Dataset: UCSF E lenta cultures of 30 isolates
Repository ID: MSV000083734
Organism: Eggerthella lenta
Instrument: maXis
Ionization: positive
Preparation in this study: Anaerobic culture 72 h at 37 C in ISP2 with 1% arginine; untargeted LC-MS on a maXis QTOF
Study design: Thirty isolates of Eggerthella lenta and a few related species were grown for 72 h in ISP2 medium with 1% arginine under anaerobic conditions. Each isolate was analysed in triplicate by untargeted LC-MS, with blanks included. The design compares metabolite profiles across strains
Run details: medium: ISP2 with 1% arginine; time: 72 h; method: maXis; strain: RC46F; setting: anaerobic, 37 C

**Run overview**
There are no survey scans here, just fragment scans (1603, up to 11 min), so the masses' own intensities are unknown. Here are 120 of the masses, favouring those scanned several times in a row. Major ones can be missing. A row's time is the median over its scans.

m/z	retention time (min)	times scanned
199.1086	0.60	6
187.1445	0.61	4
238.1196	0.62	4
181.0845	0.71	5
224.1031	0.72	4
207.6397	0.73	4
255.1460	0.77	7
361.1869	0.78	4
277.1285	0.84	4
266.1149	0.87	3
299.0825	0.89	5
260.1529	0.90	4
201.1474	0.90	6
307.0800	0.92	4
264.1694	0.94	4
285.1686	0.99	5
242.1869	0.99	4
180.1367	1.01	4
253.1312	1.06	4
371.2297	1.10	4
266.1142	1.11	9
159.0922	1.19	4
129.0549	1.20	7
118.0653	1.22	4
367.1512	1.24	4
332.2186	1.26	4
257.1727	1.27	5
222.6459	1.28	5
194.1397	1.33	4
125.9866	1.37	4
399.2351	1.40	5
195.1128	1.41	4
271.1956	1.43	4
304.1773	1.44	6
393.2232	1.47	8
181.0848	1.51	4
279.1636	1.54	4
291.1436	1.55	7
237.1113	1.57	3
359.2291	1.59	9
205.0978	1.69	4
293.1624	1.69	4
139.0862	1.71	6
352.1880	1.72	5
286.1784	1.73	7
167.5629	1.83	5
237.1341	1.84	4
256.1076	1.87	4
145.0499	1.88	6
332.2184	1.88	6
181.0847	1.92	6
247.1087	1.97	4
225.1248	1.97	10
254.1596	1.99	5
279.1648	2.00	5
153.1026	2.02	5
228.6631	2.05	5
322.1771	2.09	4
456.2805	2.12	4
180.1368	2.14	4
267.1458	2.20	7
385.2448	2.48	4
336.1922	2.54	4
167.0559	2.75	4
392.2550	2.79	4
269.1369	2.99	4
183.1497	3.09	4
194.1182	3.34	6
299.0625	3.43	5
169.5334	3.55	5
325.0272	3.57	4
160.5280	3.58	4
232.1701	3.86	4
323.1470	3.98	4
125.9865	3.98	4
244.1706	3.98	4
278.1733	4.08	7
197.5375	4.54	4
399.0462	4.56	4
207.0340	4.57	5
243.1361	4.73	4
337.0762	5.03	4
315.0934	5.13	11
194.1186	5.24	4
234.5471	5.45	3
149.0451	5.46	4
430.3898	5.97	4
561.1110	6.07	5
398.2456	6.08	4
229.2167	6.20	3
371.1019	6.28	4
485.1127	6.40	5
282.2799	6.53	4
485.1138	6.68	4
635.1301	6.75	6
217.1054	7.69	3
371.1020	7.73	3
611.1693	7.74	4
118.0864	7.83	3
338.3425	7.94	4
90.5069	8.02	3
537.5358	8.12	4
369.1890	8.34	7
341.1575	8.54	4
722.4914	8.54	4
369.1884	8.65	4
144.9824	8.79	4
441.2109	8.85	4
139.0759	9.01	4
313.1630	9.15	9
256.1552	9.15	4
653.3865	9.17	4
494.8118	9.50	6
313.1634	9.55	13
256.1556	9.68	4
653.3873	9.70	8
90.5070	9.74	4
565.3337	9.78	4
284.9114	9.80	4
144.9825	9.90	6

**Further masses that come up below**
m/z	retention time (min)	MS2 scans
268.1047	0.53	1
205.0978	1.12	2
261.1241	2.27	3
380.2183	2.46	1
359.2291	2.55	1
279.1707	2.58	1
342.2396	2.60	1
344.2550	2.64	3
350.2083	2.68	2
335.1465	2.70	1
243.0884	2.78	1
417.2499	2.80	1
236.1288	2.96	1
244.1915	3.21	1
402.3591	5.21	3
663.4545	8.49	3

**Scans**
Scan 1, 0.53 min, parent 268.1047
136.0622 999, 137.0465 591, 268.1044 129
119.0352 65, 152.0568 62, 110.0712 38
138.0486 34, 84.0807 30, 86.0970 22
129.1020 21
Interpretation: Likely Adenosine, Nc1ncnc2c1ncn2C1OC(CO)C(O)C1O (C10H13N5O4, [M+H]+). Confidence 0.79.
Peak assignments:
- 119.0352: C5H3N4+
- 136.0622: C5H6N5+ protonated adenine
- 137.0465: C5H5N4O+
- 152.0568: C5H6N5O+
- 268.1044: C10H14N5O4+ precursor
Ranked candidates for C10H13N5O4 [M+H]+:
- Adenosine, Nc1ncnc2c1ncn2C1OC(CO)C(O)C1O (79%)
- not listed (21%)

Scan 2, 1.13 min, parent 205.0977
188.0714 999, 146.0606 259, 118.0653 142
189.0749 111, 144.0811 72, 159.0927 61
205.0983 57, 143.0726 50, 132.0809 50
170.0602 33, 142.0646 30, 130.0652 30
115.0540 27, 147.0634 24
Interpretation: Putatively Tryptophan (C11H12N2O2, [M+H]+): NC(Cc1c[nH]c2ccccc12)C(=O)O Alternative with the same formula: O=C(O)CNCc1c[nH]c2ccccc12.
Peak assignments:
- 115.0540: C9H7+ (loss of C2H6N2O2)
- 118.0653: C8H8N+ (loss of C3H5NO2)
- 130.0652: C9H8N+ (loss of C2H5NO2)
- 132.0809: C9H10N+ (loss of C2H3NO2)
- 142.0646: C10H8N+ (loss of CH5NO2)
- 144.0811: C10H10N+ (loss of CH3NO2)
- 146.0606: C9H8NO+ (loss of C2H5NO)
- 159.0927: C10H11N2+ (loss of CH2O2)
- 170.0602: C11H8NO+ (loss of H2O + NH3)
- 188.0714: C11H10NO2+ (loss of NH3)
- 205.0983: C11H13N2O2+ precursor

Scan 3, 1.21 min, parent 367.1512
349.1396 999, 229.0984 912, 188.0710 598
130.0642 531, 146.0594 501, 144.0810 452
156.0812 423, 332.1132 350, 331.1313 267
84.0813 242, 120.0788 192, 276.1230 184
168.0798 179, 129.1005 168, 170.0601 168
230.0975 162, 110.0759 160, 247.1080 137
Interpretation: Likely 1-beta-D-Glucopyranosyl-L-tryptophan, NC(Cc1cn(C2OC(CO)C(O)C(O)C2O)c2ccccc12)C(=O)O or a close isomer (C17H22N2O7, [M+H]+). Confidence 0.81.
Peak assignments:
- 84.0813: C5H10N+
- 144.0810: C10H10N+
- 146.0594: C9H8NO+
- 156.0812: C11H10N+
- 170.0601: C11H8NO+
- 188.0710: C11H10NO2+
- 229.0984: C13H13N2O2+
- 247.1080: C13H15N2O3+
- 276.1230: C15H18NO4+ (loss of C2H5NO3)
- 331.1313: C17H19N2O5+ (loss of 2 H2O)
- 332.1132: C17H18NO6+ (loss of H2O + NH3)
- 349.1396: C17H21N2O6+ (loss of H2O)

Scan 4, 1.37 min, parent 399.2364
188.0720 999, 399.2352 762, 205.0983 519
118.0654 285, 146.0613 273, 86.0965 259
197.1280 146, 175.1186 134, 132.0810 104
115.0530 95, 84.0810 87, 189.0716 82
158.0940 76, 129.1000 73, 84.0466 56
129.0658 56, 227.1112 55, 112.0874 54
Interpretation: [M+H]+ of C17H30N6O5; a weak lead is Pyroglutamylisoleucylarginine, CCC(C)C(NC(=O)C1CCC(=O)N1)C(=O)NC(CCCN=C(N)N)C(=O)O or something close to it. Confidence 0.65.
Peak assignments:
- 84.0810: C5H10N+
- 86.0965: C5H12N+
- 112.0874: C5H10N3+
- 118.0654: C8H8N+
- 129.0658: C5H9N2O2+
- 132.0810: C9H10N+
- 146.0613: C9H8NO+
- 175.1186: C6H15N4O2+
- 188.0720: C11H10NO2+
- 197.1280: C10H17N2O2+
- 205.0983: C11H13N2O2+
- 399.2352: C17H31N6O5+ precursor

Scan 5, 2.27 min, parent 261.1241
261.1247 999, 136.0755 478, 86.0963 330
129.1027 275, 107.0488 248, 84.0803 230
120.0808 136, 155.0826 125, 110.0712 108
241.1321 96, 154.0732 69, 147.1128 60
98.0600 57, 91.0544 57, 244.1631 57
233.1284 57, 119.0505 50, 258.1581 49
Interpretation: [M+H]+ of C14H16N2O3; a weak lead is cyclo(tyrosyl-prolyl), O=C1NC(Cc2ccc(O)cc2)C(=O)N2CCCC12 or something close to it. Confidence 0.67.
Peak assignments:
- 84.0803: C5H10N+
- 86.0963: C5H12N+
- 91.0544: C7H7+
- 98.0600: C5H8NO+
- 107.0488: C7H7O+
- 120.0808: C8H10N+
- 129.1027: C6H13N2O+
- 136.0755: C8H10NO+
- 154.0732: C7H10N2O2+•
- 155.0826: C7H11N2O2+
- 233.1284: C13H17N2O2+ (loss of CO)
- 261.1247: C14H17N2O3+ precursor

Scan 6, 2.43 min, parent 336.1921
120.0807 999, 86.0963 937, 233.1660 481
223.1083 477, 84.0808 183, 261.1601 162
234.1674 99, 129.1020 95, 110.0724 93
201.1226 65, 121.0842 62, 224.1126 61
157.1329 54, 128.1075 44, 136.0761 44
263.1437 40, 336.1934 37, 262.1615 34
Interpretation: [M+H]+ of C17H25N3O4; a weak lead is Leu-Phe-Gly, CC(C)CC(N)C(=O)NC(Cc1ccccc1)C(=O)NCC(=O)O or something close to it. Confidence 0.52.
Peak assignments:
- 84.0808: C5H10N+
- 86.0963: C5H12N+
- 120.0807: C8H10N+
- 128.1075: C7H14NO+
- 129.1020: C6H13N2O+
- 136.0761: C8H10NO+
- 157.1329: C8H17N2O+
- 201.1226: C9H17N2O3+
- 223.1083: C11H15N2O3+
- 233.1660: C14H21N2O+
- 261.1601: C15H21N2O2+ (loss of C2H5NO2)
- 336.1934: C17H26N3O4+ precursor
Ranked candidates for C17H25N3O4 [M+H]+:
- Leu-Phe-Gly, CC(C)CC(N)C(=O)NC(Cc1ccccc1)C(=O)NCC(=O)O (38%)
- Ile-Phe-Gly, CCC(C)C(N)C(=O)NC(Cc1ccccc1)C(=O)NCC(=O)O (7%)
- not listed (55%)

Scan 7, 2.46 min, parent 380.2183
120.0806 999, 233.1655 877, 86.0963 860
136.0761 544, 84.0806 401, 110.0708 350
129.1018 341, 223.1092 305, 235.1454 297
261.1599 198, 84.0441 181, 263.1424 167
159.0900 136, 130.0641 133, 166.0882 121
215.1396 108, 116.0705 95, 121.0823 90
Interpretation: [M+H]+ of C19H29N3O5; a weak lead is Leu-Phe-Thr, CC(C)CC(N)C(=O)NC(Cc1ccccc1)C(=O)NC(C(=O)O)C(C)O or something close to it. Confidence 0.52.
Peak assignments:
- 84.0441: C4H6NO+
- 84.0806: C5H10N+
- 86.0963: C5H12N+
- 110.0708: C5H8N3+
- 116.0705: C5H10NO2+
- 120.0806: C8H10N+
- 129.1018: C6H13N2O+
- 136.0761: C8H10NO+
- 215.1396: C10H19N2O3+
- 223.1092: C11H15N2O3+
- 233.1655: C14H21N2O+
- 235.1454: C13H19N2O2+
- 261.1599: C15H21N2O2+
- 263.1424: C17H17N3+•
Ranked candidates for C19H29N3O5 [M+H]+:
- Leu-Phe-Thr, CC(C)CC(N)C(=O)NC(Cc1ccccc1)C(=O)NC(C(=O)O)C(C)O (10%)
- not listed (90%)

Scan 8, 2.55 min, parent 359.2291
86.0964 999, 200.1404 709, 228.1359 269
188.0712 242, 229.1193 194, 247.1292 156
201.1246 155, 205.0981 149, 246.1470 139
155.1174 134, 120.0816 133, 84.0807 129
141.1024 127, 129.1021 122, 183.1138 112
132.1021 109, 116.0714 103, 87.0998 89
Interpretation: [M+H]+ of C16H30N4O5; a weak lead is Leu-Asn-Ile, CCC(C)C(NC(=O)C(CC(N)=O)NC(=O)C(N)CC(C)C)C(=O)O or something close to it. Confidence 0.51.
Peak assignments:
- 84.0807: C5H10N+
- 86.0964: C5H12N+
- 116.0714: C5H10NO2+
- 120.0816: C8H10N+
- 129.1021: C6H13N2O+
- 132.1021: C6H14NO2+
- 141.1024: C7H13N2O+
- 155.1174: C8H15N2O+
- 183.1138: C9H15N2O2+
- 188.0712: C11H10NO2+
- 200.1404: C9H18N3O2+
- 201.1246: C9H17N2O3+
- 229.1193: C10H17N2O4+
- 247.1292: C10H19N2O5+

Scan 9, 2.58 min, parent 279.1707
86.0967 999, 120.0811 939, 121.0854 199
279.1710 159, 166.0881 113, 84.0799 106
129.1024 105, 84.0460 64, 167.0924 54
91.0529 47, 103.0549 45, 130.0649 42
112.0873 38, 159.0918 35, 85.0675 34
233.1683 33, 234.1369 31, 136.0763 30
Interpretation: Level 3: C15H22N2O3 | [M+H]+ | H-Leu-Phe-OH or isomer | CC(C)CC(N)C(=O)NC(Cc1ccccc1)C(=O)O Could also be H-Phe-Leu-OH (CC(C)CC(NC(=O)C(N)Cc1ccccc1)C(=O)O).
Peak assignments:
- 86.0967: C5H12N+
- 103.0549: C8H7+
- 120.0811: C8H10N+
- 279.1710: C15H23N2O3+ precursor

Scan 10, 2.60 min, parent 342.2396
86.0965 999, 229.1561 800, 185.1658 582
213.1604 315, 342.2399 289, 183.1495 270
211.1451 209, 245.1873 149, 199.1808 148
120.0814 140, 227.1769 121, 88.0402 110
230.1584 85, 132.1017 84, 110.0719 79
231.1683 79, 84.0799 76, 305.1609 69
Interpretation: [M+H]+ of C17H31N3O4; a weak lead is diprotin A, CCC(C)C(N)C(=O)N1CCCC1C(=O)NC(C(=O)O)C(C)CC or something close to it. Confidence 0.60.
Peak assignments:
- 84.0799: C5H10N+
- 86.0965: C5H12N+
- 88.0402: C3H6NO2+
- 110.0719: C5H8N3+
- 120.0814: C8H10N+
- 132.1017: C6H14NO2+
- 183.1495: C10H19N2O+
- 185.1658: C10H21N2O+
- 199.1808: C11H23N2O+
- 211.1451: C11H19N2O2+
- 213.1604: C11H21N2O2+
- 227.1769: C12H23N2O2+
- 229.1561: C11H21N2O3+
- 245.1873: C12H25N2O3+ (loss of C5H7NO)
- 342.2399: C17H32N3O4+ precursor
Ranked candidates for C17H31N3O4 [M+H]+:
- diprotin A, CCC(C)C(N)C(=O)N1CCCC1C(=O)NC(C(=O)O)C(C)CC (15%)
- not listed (85%)

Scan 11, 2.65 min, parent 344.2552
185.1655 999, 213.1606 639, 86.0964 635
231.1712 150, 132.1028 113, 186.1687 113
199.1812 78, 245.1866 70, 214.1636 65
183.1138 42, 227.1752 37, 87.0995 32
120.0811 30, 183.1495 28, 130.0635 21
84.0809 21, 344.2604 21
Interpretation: [M+H]+ of C17H33N3O4; a weak lead is Ile-Val-Leu, CCC(C)C(N)C(=O)NC(C(=O)NC(CC(C)C)C(=O)O)C(C)C or something close to it. Confidence 0.51.
Peak assignments:
- 86.0964: C5H12N+
- 132.1028: C6H14NO2+
- 183.1138: C9H15N2O2+
- 185.1655: C10H21N2O+
- 199.1812: C11H23N2O+
- 213.1606: C11H21N2O2+
- 231.1712: C11H23N2O3+
- 245.1866: C12H25N2O3+ (loss of C5H9NO)

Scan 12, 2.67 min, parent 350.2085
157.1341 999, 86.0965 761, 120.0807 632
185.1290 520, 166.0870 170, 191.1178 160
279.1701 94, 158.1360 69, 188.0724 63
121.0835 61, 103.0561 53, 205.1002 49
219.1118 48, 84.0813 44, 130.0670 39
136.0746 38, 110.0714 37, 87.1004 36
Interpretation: [M+H]+ of C18H27N3O4; a weak lead is Ala-Leu-Phe, CC(C)CC(NC(=O)C(C)N)C(=O)NC(Cc1ccccc1)C(=O)O or something close to it. Confidence 0.53.
Peak assignments:
- 84.0813: C5H10N+
- 86.0965: C5H12N+
- 120.0807: C8H10N+
- 157.1341: C8H17N2O+
- 166.0870: C9H12NO2+
- 185.1290: C9H17N2O2+
- 191.1178: C11H15N2O+
- 219.1118: C12H15N2O2+
- 279.1701: C15H23N2O3+ (loss of C3H5NO)
Ranked candidates for C18H27N3O4 [M+H]+:
- Ala-Leu-Phe, CC(C)CC(NC(=O)C(C)N)C(=O)NC(Cc1ccccc1)C(=O)O (40%)
- Ala-Ile-Phe, CCC(C)C(NC(=O)C(C)N)C(=O)NC(Cc1ccccc1)C(=O)O (4%)
- Ala-Phe-Leu, CC(C)CC(NC(=O)C(Cc1ccccc1)NC(=O)C(C)N)C(=O)O (3%)
- not listed (53%)

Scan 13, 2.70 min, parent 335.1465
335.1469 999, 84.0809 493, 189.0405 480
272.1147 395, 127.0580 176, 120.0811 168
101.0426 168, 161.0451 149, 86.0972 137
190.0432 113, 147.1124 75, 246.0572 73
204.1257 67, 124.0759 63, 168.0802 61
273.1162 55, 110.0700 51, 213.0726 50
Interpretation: [M+H]+ of C14H26N2O3S2; best candidate, uncertain: Lipoyllysine, NC(CCCCNC(=O)CCCCC1CCSS1)C(=O)O. Confidence 0.55. Likely class: Dithiolanes.
Peak assignments:
- 84.0809: C5H10N+
- 86.0972: C5H12N+
- 101.0426: C5H9S+
- 120.0811: C8H10N+
- 124.0759: C7H10NO+
- 127.0580: C7H11S+
- 147.1124: C6H15N2O2+
- 161.0451: C7H13S2+
- 168.0802: C12H10N+
- 189.0405: C8H13OS2+
- 204.1257: C12H16N2O+•
- 213.0726: C6H17N2O2S2+
- 272.1147: C13H22NOS2+ (loss of CH5NO2)
- 335.1469: C14H27N2O3S2+ precursor
Ranked candidates for C14H26N2O3S2 [M+H]+:
- Lipoyllysine, NC(CCCCNC(=O)CCCCC1CCSS1)C(=O)O (55%)
- not listed (45%)

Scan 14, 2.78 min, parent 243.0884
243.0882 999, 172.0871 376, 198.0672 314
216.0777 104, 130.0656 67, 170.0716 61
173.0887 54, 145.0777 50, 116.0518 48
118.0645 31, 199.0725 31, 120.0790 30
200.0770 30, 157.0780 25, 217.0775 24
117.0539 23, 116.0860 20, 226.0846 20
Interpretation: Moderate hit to lumichrome, Cc1cc2nc3[nH]c(=O)[nH]c(=O)c3nc2cc1C; C12H10N4O2 as [M+H]+. The formula is firmer than the structure.
Peak assignments:
- 118.0645: C8H8N+
- 130.0656: C9H8N+
- 170.0716: C10H8N3+ (loss of C2H3NO2)
- 172.0871: C10H10N3+ (loss of C2HNO2)
- 198.0672: C11H8N3O+ (loss of CH3NO)
- 216.0777: C11H10N3O2+ (loss of HCN)
- 243.0882: C12H11N4O2+ precursor

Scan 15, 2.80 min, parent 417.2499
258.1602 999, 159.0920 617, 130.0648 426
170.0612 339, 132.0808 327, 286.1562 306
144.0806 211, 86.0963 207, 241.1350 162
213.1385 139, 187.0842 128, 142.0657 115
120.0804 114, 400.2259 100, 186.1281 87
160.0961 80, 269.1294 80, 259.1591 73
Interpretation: [M+H]+ of C22H32N4O4; a weak lead is CCC(C)C(NC(=O)C(NC(=O)C(N)Cc1c[nH]c2ccccc12)C(C)C)C(=O)O or something close to it. Confidence 0.52.
Peak assignments:
- 86.0963: C5H12N+
- 120.0804: C8H10N+
- 130.0648: C9H8N+
- 132.0808: C9H10N+
- 142.0657: C10H8N+
- 144.0806: C10H10N+
- 159.0920: C10H11N2+
- 170.0612: C11H8NO+
- 186.1281: C13H16N+
- 213.1385: C14H17N2+
- 241.1350: C15H17N2O+
- 258.1602: C15H20N3O+
- 269.1294: C16H17N2O2+
- 286.1562: C16H20N3O2+
- 400.2259: C22H30N3O4+ (loss of NH3)
Ranked candidates for C22H32N4O4 [M+H]+:
- CCC(C)C(NC(=O)C(NC(=O)C(N)Cc1c[nH]c2ccccc12)C(C)C)C(=O)O (37%)
- CC(C)CC(NC(=O)C(NC(=O)C(N)Cc1c[nH]c2ccccc12)C(C)C)C(=O)O (17%)
- not listed (46%)

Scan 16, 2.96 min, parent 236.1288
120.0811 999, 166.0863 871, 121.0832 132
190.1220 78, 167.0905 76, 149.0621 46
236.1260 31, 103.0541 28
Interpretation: [M+H]+, C13H17NO3, N(C(=O)CCC)C(Cc1ccccc1)C(=O)O, Phe-C4:0 [level 2].
Peak assignments:
- 103.0541: C8H7+
- 120.0811: C8H10N+ phenylalanine immonium
- 166.0863: C9H12NO2+ (piece *NC(Cc1ccccc1)C(=O)O)
- 190.1220: C12H16NO+ (loss of CH2O2)
- 236.1260: C13H18NO3+ precursor

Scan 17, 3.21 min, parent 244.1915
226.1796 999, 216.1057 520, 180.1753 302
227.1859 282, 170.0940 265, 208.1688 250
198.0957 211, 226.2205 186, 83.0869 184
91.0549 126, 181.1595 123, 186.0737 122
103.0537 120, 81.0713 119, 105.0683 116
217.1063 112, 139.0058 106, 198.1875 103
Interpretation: [M+H]+ of C13H25NO3; a weak lead is N-Undecanoylglycine, CCCCCCCCCCC(=O)NCC(=O)O or something close to it. Confidence 0.58.
Peak assignments:
- 91.0549: C7H7+
- 103.0537: C8H7+
- 180.1753: C12H22N+ (loss of CH2O2 + H2O)
- 181.1595: C12H21O+ (loss of CH5NO2)
- 208.1688: C13H22NO+ (loss of 2 H2O)
- 226.1796: C13H24NO2+ (loss of H2O)
Ranked candidates for C13H25NO3 [M+H]+:
- N-Undecanoylglycine, CCCCCCCCCCC(=O)NCC(=O)O (21%)
- not listed (79%)

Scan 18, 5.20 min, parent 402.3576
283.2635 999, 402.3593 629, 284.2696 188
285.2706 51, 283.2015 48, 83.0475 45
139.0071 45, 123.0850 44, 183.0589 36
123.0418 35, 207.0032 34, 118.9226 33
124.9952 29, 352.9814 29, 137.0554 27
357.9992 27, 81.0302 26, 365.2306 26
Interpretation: [M]+ of C23H48NO4; a weak lead is 2-hexadecanoyloxyethyl-bis(2-hydroxyethyl)-methylazanium, CCCCCCCCCCCCCCCC(=O)OCC[N+](C)(CCO)CCO or something close to it. This scan alone may not settle the call. Confidence 0.64.
Peak assignments:
- 283.2635: C18H35O2+
- 402.3593: C23H48NO4+ precursor

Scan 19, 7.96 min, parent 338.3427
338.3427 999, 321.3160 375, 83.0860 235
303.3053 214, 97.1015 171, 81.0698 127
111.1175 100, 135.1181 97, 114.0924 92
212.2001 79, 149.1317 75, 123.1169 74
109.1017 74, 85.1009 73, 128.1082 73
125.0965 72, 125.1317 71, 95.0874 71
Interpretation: FA 22:1 amide, C22H43NO, [M+H]+ (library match). Double-bond position and branching are not determined.
Peak assignments:
- 81.0698: C6H9+
- 83.0860: C6H11+
- 85.1009: C6H13+
- 97.1015: C7H13+
- 109.1017: C8H13+
- 111.1175: C8H15+
- 114.0924: C6H12NO+
- 123.1169: C9H15+
- 125.0965: C8H13O+
- 125.1317: C9H17+
- 128.1082: C7H14NO+
- 149.1317: C11H17+
- 212.2001: C13H26NO+
- 303.3053: C22H39+ (loss of H2O + NH3)
- 321.3160: C22H41O+ (loss of NH3)
- 338.3427: C22H44NO+ precursor

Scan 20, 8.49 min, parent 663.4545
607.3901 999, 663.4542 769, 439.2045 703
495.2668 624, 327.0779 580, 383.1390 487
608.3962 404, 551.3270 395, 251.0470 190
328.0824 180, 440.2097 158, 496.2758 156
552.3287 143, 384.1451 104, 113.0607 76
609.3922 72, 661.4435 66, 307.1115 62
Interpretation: C42H63O4P, [M+H]+: Tris(2,4-di-tert-butylphenyl)phosphate or an isomer (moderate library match). CC(C)(C)c1ccc(OP(=O)(Oc2ccc(C(C)(C)C)cc2C(C)(C)C)Oc2ccc(C(C)(C)C)cc2C(C)(C)C)c(C(C)(C)C)c1.
Peak assignments:
- 327.0779: C18H16O4P+
- 383.1390: C22H24O4P+
- 439.2045: C26H32O4P+
- 495.2668: C30H40O4P+
- 496.2758: C30H41O4P+•
- 551.3270: C34H48O4P+
- 607.3901: C38H56O4P+ (loss of C4H8)
- 663.4542: C42H64O4P+ precursor

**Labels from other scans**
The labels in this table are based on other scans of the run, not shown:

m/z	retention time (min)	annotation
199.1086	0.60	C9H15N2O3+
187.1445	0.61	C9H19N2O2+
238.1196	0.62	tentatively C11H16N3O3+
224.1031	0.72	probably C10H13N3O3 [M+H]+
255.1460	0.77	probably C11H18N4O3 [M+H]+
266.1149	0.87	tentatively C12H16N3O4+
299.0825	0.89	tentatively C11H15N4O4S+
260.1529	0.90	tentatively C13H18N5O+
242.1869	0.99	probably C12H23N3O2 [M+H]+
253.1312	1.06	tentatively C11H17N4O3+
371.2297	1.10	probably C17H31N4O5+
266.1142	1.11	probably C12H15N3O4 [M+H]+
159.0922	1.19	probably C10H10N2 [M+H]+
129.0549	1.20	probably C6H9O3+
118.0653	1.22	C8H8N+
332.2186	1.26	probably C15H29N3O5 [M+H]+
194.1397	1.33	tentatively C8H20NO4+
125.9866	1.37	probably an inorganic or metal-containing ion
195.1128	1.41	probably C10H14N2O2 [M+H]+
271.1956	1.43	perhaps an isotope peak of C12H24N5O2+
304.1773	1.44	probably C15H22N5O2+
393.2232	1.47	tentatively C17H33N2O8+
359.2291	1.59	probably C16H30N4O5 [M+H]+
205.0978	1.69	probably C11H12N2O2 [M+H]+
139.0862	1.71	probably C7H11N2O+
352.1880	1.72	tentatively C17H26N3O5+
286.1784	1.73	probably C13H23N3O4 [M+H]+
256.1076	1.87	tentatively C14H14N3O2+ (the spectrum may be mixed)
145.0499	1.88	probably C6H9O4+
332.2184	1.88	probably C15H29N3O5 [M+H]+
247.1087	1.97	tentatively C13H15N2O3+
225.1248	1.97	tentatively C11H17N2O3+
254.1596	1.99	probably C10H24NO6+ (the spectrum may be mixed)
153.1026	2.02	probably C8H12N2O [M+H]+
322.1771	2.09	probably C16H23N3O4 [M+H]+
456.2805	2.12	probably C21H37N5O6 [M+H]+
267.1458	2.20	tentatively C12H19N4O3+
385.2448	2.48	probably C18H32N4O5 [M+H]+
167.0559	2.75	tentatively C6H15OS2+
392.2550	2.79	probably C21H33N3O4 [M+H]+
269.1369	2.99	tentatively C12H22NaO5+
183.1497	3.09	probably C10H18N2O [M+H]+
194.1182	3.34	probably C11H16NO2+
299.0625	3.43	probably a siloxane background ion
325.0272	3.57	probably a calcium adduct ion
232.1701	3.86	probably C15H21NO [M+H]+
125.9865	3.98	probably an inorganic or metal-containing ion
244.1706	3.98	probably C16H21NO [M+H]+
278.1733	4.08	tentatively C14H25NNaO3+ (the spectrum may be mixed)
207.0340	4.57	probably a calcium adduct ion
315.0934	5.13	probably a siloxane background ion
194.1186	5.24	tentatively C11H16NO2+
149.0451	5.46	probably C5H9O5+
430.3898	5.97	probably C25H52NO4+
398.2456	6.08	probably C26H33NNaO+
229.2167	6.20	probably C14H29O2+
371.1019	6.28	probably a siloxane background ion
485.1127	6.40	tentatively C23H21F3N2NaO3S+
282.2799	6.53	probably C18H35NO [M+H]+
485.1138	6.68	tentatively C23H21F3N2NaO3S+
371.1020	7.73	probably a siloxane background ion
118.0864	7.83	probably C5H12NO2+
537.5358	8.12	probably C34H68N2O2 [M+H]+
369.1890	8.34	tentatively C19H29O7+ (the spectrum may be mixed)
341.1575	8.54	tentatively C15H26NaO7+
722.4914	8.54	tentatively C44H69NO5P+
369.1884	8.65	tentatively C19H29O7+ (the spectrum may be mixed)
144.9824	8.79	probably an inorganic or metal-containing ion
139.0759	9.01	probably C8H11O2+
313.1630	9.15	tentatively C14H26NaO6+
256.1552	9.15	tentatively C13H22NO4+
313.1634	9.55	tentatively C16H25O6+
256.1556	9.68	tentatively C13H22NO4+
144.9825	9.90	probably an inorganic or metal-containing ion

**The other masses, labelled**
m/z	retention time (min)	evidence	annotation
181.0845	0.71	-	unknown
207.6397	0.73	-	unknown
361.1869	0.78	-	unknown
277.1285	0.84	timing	probably [M+Na]+ of the molecule that gives 255.1460 (C11H18N4O3)
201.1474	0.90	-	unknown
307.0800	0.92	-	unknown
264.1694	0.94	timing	probably [M+Na]+ of the molecule that gives 242.1869 (C12H23N3O2)
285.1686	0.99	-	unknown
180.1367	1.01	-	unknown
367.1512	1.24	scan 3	likely 1-beta-D-Glucopyranosyl-L-tryptophan or an isomer, C17H22N2O7 [M+H]+
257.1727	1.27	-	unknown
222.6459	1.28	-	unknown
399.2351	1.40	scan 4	tentatively Pyroglutamylisoleucylarginine or an isomer, C17H30N6O5 [M+H]+
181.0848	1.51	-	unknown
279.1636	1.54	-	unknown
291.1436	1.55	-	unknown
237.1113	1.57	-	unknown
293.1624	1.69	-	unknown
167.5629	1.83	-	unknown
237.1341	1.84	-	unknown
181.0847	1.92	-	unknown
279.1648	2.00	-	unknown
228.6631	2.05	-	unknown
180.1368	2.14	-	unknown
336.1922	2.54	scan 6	tentatively Leu-Phe-Gly or an isomer, C17H25N3O4 [M+H]+
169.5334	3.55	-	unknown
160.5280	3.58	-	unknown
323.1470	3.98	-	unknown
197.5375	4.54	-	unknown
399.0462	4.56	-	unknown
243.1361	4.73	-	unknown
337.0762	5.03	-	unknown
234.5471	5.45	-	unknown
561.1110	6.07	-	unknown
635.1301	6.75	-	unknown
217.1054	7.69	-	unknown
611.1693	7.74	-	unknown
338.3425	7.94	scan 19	putatively FA 22:1 amide, C22H43NO [M+H]+, usually a lab contaminant
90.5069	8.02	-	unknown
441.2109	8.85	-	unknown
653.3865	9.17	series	likely a PEG-type polymer or detergent, in a series with steps of C2H4O
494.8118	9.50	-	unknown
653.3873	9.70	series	likely a PEG-type polymer or detergent, in a series with steps of C2H4O
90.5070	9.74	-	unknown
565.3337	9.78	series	likely a PEG-type polymer or detergent, in a series with steps of C2H4O
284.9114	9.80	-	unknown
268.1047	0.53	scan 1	likely Adenosine, C10H13N5O4 [M+H]+
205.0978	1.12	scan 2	putatively Tryptophan or an isomer, C11H12N2O2 [M+H]+
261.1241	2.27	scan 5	tentatively cyclo(tyrosyl-prolyl) or an isomer, C14H16N2O3 [M+H]+
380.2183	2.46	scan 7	tentatively Leu-Phe-Thr or an isomer, C19H29N3O5 [M+H]+
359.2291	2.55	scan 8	tentatively Leu-Asn-Ile or an isomer, C16H30N4O5 [M+H]+
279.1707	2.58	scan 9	tentatively H-Leu-Phe-OH or an isomer, C15H22N2O3 [M+H]+
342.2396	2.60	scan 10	tentatively diprotin A or an isomer, C17H31N3O4 [M+H]+
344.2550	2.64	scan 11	tentatively Ile-Val-Leu or an isomer, C17H33N3O4 [M+H]+
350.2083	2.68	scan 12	tentatively Ala-Leu-Phe or an isomer, C18H27N3O4 [M+H]+
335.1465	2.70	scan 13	tentatively Lipoyllysine, C14H26N2O3S2 [M+H]+
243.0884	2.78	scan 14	tentatively lumichrome or an isomer, C12H10N4O2 [M+H]+
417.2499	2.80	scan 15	tentatively CCC(C)C(NC(=O)C(NC(=O)C(N)Cc1c[nH]c2ccccc12)C(C)C)C(=O)O or an isomer, C22H32N4O4 [M+H]+
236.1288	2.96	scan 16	putatively Phe-C4:0, C13H17NO3 [M+H]+
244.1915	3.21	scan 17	tentatively N-Undecanoylglycine or an isomer, C13H25NO3 [M+H]+
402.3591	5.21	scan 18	tentatively 2-hexadecanoyloxyethyl-bis(2-hydroxyethyl)-methylazanium or an isomer, C23H48NO4 [M]+, usually a lab contaminant
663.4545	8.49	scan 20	tentatively Tris(2,4-di-tert-butylphenyl)phosphate or an isomer, C42H63O4P [M+H]+, usually a lab contaminant

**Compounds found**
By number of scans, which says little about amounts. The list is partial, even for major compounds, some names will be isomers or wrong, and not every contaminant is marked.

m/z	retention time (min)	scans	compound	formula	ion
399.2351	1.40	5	tentatively Pyroglutamylisoleucylarginine or an isomer	C17H30N6O5	[M+H]+
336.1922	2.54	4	tentatively Leu-Phe-Gly or an isomer	C17H25N3O4	[M+H]+
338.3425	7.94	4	putatively FA 22:1 amide, usually a lab contaminant	C22H43NO	[M+H]+
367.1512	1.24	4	likely 1-beta-D-Glucopyranosyl-L-tryptophan or an isomer	C17H22N2O7	[M+H]+
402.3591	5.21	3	tentatively 2-hexadecanoyloxyethyl-bis(2-hydroxyethyl)-methylazanium or an isomer, usually a lab contaminant	C23H48NO4	[M]+
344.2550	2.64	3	tentatively Ile-Val-Leu or an isomer	C17H33N3O4	[M+H]+
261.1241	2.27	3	tentatively cyclo(tyrosyl-prolyl) or an isomer	C14H16N2O3	[M+H]+
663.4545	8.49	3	tentatively Tris(2,4-di-tert-butylphenyl)phosphate or an isomer, usually a lab contaminant	C42H63O4P	[M+H]+
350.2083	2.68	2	tentatively Ala-Leu-Phe or an isomer	C18H27N3O4	[M+H]+
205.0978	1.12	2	putatively Tryptophan or an isomer	C11H12N2O2	[M+H]+
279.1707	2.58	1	tentatively H-Leu-Phe-OH or an isomer	C15H22N2O3	[M+H]+
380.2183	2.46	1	tentatively Leu-Phe-Thr or an isomer	C19H29N3O5	[M+H]+
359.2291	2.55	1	tentatively Leu-Asn-Ile or an isomer	C16H30N4O5	[M+H]+
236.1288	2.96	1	putatively Phe-C4:0	C13H17NO3	[M+H]+
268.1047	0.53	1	likely Adenosine	C10H13N5O4	[M+H]+
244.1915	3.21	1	tentatively N-Undecanoylglycine or an isomer	C13H25NO3	[M+H]+
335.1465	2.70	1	tentatively Lipoyllysine	C14H26N2O3S2	[M+H]+
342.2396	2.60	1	tentatively diprotin A or an isomer	C17H31N3O4	[M+H]+
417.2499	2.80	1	tentatively CCC(C)C(NC(=O)C(NC(=O)C(N)Cc1c[nH]c2ccccc12)C(C)C)C(=O)O or an isomer	C22H32N4O4	[M+H]+
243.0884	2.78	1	tentatively lumichrome or an isomer	C12H10N4O2	[M+H]+